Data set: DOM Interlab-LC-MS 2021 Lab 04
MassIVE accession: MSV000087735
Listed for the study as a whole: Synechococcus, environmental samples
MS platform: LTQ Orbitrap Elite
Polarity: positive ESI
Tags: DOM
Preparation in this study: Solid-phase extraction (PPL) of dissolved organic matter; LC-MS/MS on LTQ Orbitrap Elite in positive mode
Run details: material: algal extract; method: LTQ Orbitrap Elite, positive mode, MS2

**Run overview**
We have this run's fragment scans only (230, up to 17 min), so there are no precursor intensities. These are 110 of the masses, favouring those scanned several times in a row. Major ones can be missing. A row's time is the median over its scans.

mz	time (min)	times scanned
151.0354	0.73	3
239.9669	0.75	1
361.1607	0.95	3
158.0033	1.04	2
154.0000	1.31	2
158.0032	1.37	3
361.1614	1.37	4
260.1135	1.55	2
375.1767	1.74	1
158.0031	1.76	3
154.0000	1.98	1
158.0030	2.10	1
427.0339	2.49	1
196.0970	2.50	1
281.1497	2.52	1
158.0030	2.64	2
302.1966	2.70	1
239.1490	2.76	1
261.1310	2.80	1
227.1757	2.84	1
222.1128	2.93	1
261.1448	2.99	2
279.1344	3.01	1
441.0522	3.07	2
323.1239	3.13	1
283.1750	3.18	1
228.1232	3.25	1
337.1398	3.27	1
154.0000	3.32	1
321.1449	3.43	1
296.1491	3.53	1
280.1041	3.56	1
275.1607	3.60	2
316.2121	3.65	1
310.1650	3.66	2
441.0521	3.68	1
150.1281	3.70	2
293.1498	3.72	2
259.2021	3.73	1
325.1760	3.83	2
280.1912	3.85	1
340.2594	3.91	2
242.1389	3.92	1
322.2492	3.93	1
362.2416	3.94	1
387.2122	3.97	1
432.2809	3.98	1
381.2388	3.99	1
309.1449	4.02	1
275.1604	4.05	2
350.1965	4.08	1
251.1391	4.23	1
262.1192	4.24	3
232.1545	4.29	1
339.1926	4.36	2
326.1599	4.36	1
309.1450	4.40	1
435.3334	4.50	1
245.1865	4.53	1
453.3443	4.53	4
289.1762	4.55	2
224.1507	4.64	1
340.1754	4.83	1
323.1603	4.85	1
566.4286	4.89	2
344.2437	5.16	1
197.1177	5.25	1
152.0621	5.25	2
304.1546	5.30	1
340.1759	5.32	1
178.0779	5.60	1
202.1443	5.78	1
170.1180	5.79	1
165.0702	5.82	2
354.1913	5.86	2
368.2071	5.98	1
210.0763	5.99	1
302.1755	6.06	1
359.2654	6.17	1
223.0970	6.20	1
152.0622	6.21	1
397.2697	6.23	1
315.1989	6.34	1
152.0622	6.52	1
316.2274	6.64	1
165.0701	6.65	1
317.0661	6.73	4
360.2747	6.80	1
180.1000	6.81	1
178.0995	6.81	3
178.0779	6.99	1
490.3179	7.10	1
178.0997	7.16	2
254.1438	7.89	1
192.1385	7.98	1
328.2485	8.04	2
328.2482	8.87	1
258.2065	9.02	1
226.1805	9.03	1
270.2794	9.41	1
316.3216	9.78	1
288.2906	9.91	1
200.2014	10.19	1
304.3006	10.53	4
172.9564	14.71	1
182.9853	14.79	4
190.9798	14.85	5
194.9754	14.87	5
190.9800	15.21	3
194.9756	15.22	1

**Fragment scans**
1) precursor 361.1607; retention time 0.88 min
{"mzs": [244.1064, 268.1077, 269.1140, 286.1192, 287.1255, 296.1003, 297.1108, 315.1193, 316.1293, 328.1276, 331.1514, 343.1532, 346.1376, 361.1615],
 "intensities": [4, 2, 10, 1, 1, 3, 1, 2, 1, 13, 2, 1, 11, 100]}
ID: C15H25N2O8+; most likely C15H24N2O8 as [M+H]+. No structure assigned. Estimated probability 0.95. Class: Carboxylic acids and derivatives.

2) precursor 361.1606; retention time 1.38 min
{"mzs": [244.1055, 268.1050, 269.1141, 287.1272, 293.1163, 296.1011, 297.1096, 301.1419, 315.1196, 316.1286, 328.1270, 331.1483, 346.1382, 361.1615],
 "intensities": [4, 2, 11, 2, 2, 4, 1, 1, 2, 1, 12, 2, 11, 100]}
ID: C15H25N2O8+; most likely C15H24N2O8 as [M+H]+. No structure assigned. Estimated probability 0.96. Class: Carboxylic acids and derivatives.

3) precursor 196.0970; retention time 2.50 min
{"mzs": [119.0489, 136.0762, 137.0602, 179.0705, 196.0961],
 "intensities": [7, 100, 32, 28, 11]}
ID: Losses from the precursor: NH3 to 179.0705, C2H4O2 to 136.0762. Assigned ions: 179.0705 C10H11O3+, 137.0602 C8H9O2+, 136.0762 C8H10NO+, 119.0489 C8H7O+. Tentatively Tyrosine methyl ester, COC(=O)C(N)Cc1ccc(O)cc1 (C10H13NO3, [M+H]+). Estimated probability 0.56. Class: Carboxylic acids and derivatives.
Structure candidates for C10H13NO3 [M+H]+, most likely first: 0.56 Tyrosine methyl ester, COC(=O)C(N)Cc1ccc(O)cc1 | 0.03 methyl 2-amino-3-(2-hydroxyphenyl)propanoate, COC(=O)C(N)Cc1ccccc1O | 0.41 none of these

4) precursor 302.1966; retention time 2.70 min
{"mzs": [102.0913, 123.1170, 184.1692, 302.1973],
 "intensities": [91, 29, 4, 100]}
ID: Tentatively CC1(C)CC(OC(=O)CCC(=O)O)CC(C)(C)N1CCO (C15H27NO5, [M+H]+). Estimated probability 0.63.
Structure candidates for C15H27NO5 [M+H]+, most likely first: 0.63 CC1(C)CC(OC(=O)CCC(=O)O)CC(C)(C)N1CCO | 0.05 CC1(C)CC(O)CC(C)(C)N1CCOC(=O)CCC(=O)O | 0.04 CCON1C(C)(C)CC(OC(=O)CCC(=O)O)CC1(C)C | 0.03 CC(O)N1C(C)(C)CC(OC(=O)CCC(=O)O)CC1(C)C | 0.25 none of these

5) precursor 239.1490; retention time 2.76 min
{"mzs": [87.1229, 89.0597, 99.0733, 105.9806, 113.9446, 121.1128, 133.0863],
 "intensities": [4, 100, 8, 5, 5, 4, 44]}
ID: Fragment formulas: 133.0863 C6H13O3+, 89.0597 C4H9O2+. Likely pentaethylene glycol, OCCOCCOCCOCCOCCO (C10H22O6, [M+H]+). Estimated probability 0.71.
Structure candidates for C10H22O6 [M+H]+, most likely first: 0.71 pentaethylene glycol, OCCOCCOCCOCCOCCO | 0.29 none of these

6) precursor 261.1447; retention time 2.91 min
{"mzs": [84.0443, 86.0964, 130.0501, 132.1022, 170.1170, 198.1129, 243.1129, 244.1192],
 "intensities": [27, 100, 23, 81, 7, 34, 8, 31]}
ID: Putatively gamma-Glutamylleucine (C11H20N2O5, [M+H]+): CC(C)CC(NC(=O)CCC(N)C(=O)O)C(=O)O Stereochemistry is not determined. Belongs to Organic acids and derivatives / Carboxylic acids and derivatives.

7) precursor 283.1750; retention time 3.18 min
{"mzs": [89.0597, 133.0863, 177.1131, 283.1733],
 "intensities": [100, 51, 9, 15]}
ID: Fragments: 177.1131 C8H17O4+, 133.0863 C6H13O3+, 89.0597 C4H9O2+. Likely Hexaethylene glycol, OCCOCCOCCOCCOCCOCCO (C12H26O7, [M+H]+). Estimated probability 0.82. Class: Organooxygen compounds.
Structure candidates for C12H26O7 [M+H]+, most likely first: 0.82 Hexaethylene glycol, OCCOCCOCCOCCOCCOCCO | 0.18 none of these

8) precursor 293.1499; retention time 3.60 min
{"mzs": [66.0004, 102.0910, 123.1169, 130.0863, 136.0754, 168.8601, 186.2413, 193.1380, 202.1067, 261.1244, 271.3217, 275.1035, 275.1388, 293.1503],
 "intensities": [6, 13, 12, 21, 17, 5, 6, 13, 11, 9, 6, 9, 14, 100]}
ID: Losses from the precursor: H2O to 275.1388, CH4O to 261.1244. Assigned product ions: 136.0754 C8H10NO+, 130.0863 C6H12NO2+. C15H21N2O4+; most likely C15H20N2O4 as [M+H]+. No structure assigned. Estimated probability 0.74.

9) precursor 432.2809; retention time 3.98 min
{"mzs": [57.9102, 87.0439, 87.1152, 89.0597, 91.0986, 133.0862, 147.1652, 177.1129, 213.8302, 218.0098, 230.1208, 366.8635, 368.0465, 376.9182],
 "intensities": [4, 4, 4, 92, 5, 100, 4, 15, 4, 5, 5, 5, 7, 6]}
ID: Likely Nonaethylene glycol, OCCOCCOCCOCCOCCOCCOCCOCCOCCO (C18H38O10, [M+NH4]+). Estimated probability 0.84. Class: Organooxygen compounds.
Structure candidates for C18H38O10 [M+NH4]+, most likely first: 0.84 Nonaethylene glycol, OCCOCCOCCOCCOCCOCCOCCOCCOCCO | 0.16 none of these

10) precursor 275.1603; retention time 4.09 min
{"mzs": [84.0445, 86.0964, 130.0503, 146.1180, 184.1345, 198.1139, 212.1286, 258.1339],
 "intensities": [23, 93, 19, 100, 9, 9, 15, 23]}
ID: Level 3: related to the [M+H]+ ion of gamma-Glutamylleucine, CC(C)CC(NC(=O)CCC(N)C(=O)O)C(=O)O, with +CH2 (+14.0157 Da). Ion C12H23N2O5+, neutral C12H22N2O5. Probably one more CH2 (methylated form or homolog); the site is not known.

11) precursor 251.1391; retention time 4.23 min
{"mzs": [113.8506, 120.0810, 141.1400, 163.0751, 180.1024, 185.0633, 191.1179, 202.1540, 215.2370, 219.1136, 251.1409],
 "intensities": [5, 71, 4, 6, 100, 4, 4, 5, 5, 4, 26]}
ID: Fragment formulas: 219.1136 C12H15N2O2+, 191.1179 C11H15N2O+, 180.1024 C10H14NO2+, 163.0751 C10H11O2+, 120.0810 C8H10N+. Tentatively COC(=O)C(Cc1ccccc1)NC(=O)C(C)N or a related isomer (C13H18N2O3, [M+H]+). Estimated probability 0.61. Class: Carboxylic acids and derivatives.

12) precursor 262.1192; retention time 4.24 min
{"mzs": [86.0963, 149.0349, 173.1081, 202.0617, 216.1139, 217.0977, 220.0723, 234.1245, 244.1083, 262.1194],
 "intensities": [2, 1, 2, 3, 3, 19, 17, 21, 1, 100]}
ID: Fragment formulas: 234.1245 C12H16N3O2+, 217.0977 C12H13N2O2+. [M+H]+, C13H15N3O3, O=C(O)c1cccnc1C1=NC(C)(C(C)C)C(=O)N1, Imazapyr [level 2]

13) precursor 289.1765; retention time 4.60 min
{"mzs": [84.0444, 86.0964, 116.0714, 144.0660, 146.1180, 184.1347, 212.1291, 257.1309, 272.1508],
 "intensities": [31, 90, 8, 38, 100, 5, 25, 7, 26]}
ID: C13H25N2O5+; most likely C13H24N2O5 as [M+H]+. No structure assigned. Estimated probability 0.99. Class: Carboxylic acids and derivatives.
Structure candidates for C13H24N2O5 [M+H]+, most likely first: 0.13 COC(=O)C(N)CCC(=O)NC(CC(C)C)C(=O)OC (in silico) | 0.87 none of these

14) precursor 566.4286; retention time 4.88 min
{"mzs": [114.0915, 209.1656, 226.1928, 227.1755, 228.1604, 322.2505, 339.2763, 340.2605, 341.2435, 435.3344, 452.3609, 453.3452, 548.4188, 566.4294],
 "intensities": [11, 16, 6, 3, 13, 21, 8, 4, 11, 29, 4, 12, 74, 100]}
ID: Losses from the precursor: H2O to 548.4188. Tentatively O=C1CCCCCNC(=O)CCCCCNC(=O)CCCCCNC(=O)CCCCCNC(=O)CCCCCN1 (C30H55N5O5, [M+H]+). Estimated probability 0.57.
Structure candidates for C30H55N5O5 [M+H]+, most likely first: 0.57 O=C1CCCCCNC(=O)CCCCCNC(=O)CCCCCNC(=O)CCCCCNC(=O)CCCCCN1 | 0.43 none of these

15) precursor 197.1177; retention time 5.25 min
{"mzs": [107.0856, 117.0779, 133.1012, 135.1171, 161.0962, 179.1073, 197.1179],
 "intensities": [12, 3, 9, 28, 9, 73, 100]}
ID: Tentative: Loliolide (C11H16O3, [M+H]+), CC1(C)CC(O)CC2(C)OC(=O)C=C12, or a close isomer. (Benzofurans)

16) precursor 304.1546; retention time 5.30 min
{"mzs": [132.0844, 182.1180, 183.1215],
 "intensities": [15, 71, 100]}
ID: Tentatively Cocaine, COC(=O)C1C(OC(=O)c2ccccc2)CC2CCC1N2C (C17H21NO4, [M+H]+). Much of the strong signal is not assigned to this ion.

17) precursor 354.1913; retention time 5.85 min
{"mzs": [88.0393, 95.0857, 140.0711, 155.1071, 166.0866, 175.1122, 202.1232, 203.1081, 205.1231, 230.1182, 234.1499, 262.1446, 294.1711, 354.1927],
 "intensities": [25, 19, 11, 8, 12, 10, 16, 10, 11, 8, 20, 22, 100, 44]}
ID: C18H28NO6+; most likely C18H27NO6 as [M+H]+. No structure assigned. Estimated probability 0.97.
Structure candidates for C18H27NO6 [M+H]+, most likely first: 0.14 COC(=O)CC1C(C(C)=CC=CC(C)C(=O)OC)CNC1C(=O)OC (in silico) | 0.86 none of these

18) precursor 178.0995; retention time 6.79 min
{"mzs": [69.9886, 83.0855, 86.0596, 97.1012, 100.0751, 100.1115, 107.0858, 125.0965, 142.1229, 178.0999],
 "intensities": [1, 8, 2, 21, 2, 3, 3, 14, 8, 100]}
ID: Losses from the precursor: HCl to 142.1229. Assigned ions: 142.1229 C8H16NO+, 97.1012 C7H13+, 83.0855 C6H11+. Tentatively 8-chlorooctanamide, NC(=O)CCCCCCCCl (C8H16ClNO, [M+H]+). Estimated probability 0.63. Class: Fatty Acyls.
Structure candidates for C8H16ClNO [M+H]+, most likely first: 0.63 8-chlorooctanamide, NC(=O)CCCCCCCCl | 0.37 none of these

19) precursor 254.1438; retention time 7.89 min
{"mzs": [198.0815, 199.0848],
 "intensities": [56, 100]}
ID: Losses from the precursor: C4H8 to 198.0815. Tentatively Irgarol, CSc1nc(NC2CC2)nc(NC(C)(C)C)n1 (C11H19N5S, [M+H]+). Much of the strong signal is not assigned to this ion.

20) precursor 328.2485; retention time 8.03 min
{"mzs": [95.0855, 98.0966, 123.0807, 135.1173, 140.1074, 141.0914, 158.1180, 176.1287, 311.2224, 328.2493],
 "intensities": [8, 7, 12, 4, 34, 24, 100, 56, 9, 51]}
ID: Level 3: C18H33NO4 | [M+H]+ | CC(C)CC1NC(=O)CCCCCCCC(C)OC(=O)CC1O or isomer

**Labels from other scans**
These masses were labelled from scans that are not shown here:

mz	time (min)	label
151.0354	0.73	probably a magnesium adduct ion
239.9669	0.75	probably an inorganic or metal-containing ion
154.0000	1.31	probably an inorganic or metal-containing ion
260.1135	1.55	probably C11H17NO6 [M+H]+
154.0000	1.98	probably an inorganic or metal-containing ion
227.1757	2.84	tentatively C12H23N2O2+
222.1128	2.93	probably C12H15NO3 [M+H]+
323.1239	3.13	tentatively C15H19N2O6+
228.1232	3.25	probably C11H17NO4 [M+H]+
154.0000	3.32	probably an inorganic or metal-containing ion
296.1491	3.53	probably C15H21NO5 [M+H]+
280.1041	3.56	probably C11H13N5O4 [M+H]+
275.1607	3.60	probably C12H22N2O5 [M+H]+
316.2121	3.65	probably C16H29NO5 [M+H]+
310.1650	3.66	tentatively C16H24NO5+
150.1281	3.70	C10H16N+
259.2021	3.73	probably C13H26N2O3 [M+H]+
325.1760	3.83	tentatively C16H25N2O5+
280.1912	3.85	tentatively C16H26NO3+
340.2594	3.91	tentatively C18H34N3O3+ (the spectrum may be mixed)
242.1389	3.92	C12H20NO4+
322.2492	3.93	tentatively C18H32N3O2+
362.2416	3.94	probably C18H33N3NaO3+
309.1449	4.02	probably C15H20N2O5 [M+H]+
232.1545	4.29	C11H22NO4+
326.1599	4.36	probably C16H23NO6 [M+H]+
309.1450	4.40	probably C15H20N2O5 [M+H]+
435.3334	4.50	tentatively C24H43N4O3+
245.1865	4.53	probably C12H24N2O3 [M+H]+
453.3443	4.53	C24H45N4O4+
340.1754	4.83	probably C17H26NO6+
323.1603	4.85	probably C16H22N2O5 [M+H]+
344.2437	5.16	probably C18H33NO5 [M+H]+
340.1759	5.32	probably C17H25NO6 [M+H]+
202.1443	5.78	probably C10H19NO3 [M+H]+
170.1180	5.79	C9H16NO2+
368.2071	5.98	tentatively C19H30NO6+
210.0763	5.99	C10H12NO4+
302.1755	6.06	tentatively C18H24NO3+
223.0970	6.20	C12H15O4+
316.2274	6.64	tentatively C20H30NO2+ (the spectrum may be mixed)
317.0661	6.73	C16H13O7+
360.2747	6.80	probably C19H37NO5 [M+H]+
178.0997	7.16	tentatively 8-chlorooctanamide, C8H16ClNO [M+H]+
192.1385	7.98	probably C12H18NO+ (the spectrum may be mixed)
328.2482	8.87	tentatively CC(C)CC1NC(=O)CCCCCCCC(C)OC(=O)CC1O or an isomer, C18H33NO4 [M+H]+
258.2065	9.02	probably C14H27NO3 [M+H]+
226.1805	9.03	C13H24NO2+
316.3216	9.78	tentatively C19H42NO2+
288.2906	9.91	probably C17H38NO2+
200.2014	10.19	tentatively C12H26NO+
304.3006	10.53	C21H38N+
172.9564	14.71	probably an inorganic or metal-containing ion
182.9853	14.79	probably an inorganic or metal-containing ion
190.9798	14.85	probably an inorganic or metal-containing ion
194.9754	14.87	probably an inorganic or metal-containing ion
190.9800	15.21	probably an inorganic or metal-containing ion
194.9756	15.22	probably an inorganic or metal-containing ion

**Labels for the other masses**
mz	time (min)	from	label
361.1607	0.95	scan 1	probably C15H24N2O8 [M+H]+
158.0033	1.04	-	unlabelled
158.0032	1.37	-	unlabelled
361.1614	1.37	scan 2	probably C15H24N2O8 [M+H]+
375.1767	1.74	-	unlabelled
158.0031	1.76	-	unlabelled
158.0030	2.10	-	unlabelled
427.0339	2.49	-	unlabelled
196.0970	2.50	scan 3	tentatively Tyrosine methyl ester, C10H13NO3 [M+H]+
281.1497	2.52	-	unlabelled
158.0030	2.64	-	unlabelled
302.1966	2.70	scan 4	tentatively CC1(C)CC(OC(=O)CCC(=O)O)CC(C)(C)N1CCO, C15H27NO5 [M+H]+, usually a lab contaminant
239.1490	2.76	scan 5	likely pentaethylene glycol, C10H22O6 [M+H]+, usually a lab contaminant
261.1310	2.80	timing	probably [M+Na]+ of the molecule that gives 239.1490 (likely pentaethylene glycol), usually a lab contaminant
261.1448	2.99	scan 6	putatively gamma-Glutamylleucine or an isomer, C11H20N2O5 [M+H]+
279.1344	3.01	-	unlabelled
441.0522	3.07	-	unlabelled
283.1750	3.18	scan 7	likely Hexaethylene glycol, C12H26O7 [M+H]+, usually a lab contaminant
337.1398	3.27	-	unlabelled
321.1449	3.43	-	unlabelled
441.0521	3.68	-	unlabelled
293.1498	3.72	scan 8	probably C15H20N2O4 [M+H]+
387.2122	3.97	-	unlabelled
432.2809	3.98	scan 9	likely Nonaethylene glycol, C18H38O10 [M+NH4]+, usually a lab contaminant
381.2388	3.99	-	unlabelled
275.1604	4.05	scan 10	probably C12H22N2O5 [M+H]+
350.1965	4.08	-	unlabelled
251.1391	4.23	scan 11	tentatively COC(=O)C(Cc1ccccc1)NC(=O)C(C)N or an isomer, C13H18N2O3 [M+H]+
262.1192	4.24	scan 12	putatively Imazapyr, C13H15N3O3 [M+H]+
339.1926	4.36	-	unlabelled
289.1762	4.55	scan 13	probably C13H24N2O5 [M+H]+
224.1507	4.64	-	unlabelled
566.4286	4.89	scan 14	tentatively O=C1CCCCCNC(=O)CCCCCNC(=O)CCCCCNC(=O)CCCCCNC(=O)CCCCCN1, C30H55N5O5 [M+H]+, usually a lab contaminant
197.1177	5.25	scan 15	tentatively Loliolide or an isomer, C11H16O3 [M+H]+
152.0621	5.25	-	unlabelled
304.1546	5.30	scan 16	tentatively Cocaine, C17H21NO4 [M+H]+ (the spectrum may be mixed)
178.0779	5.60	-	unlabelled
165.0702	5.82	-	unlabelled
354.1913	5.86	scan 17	probably C18H27NO6 [M+H]+
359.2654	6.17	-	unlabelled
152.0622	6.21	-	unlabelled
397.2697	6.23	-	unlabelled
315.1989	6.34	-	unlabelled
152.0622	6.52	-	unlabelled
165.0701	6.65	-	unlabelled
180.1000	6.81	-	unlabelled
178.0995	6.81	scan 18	tentatively 8-chlorooctanamide, C8H16ClNO [M+H]+
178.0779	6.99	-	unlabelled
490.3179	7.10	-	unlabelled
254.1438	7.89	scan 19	tentatively Irgarol, C11H19N5S [M+H]+ (the spectrum may be mixed)
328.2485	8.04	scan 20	tentatively CC(C)CC1NC(=O)CCCCCCCC(C)OC(=O)CC1O or an isomer, C18H33NO4 [M+H]+
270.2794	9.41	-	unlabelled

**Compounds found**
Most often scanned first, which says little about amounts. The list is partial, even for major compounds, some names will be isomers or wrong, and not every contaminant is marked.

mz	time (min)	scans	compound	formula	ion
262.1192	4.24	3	putatively Imazapyr	C13H15N3O3	[M+H]+
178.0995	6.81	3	tentatively 8-chlorooctanamide	C8H16ClNO	[M+H]+
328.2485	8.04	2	tentatively CC(C)CC1NC(=O)CCCCCCCC(C)OC(=O)CC1O or an isomer	C18H33NO4	[M+H]+
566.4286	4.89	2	tentatively O=C1CCCCCNC(=O)CCCCCNC(=O)CCCCCNC(=O)CCCCCNC(=O)CCCCCN1, usually a lab contaminant	C30H55N5O5	[M+H]+
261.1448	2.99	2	putatively gamma-Glutamylleucine or an isomer	C11H20N2O5	[M+H]+
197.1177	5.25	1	tentatively Loliolide or an isomer	C11H16O3	[M+H]+
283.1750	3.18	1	likely Hexaethylene glycol, usually a lab contaminant	C12H26O7	[M+H]+
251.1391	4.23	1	tentatively COC(=O)C(Cc1ccccc1)NC(=O)C(C)N or an isomer	C13H18N2O3	[M+H]+
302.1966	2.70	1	tentatively CC1(C)CC(OC(=O)CCC(=O)O)CC(C)(C)N1CCO, usually a lab contaminant	C15H27NO5	[M+H]+
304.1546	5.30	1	tentatively Cocaine (the spectrum may be mixed)	C17H21NO4	[M+H]+
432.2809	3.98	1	likely Nonaethylene glycol, usually a lab contaminant	C18H38O10	[M+NH4]+
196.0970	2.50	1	tentatively Tyrosine methyl ester	C10H13NO3	[M+H]+
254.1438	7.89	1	tentatively Irgarol (the spectrum may be mixed)	C11H19N5S	[M+H]+
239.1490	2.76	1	likely pentaethylene glycol, usually a lab contaminant	C10H22O6	[M+H]+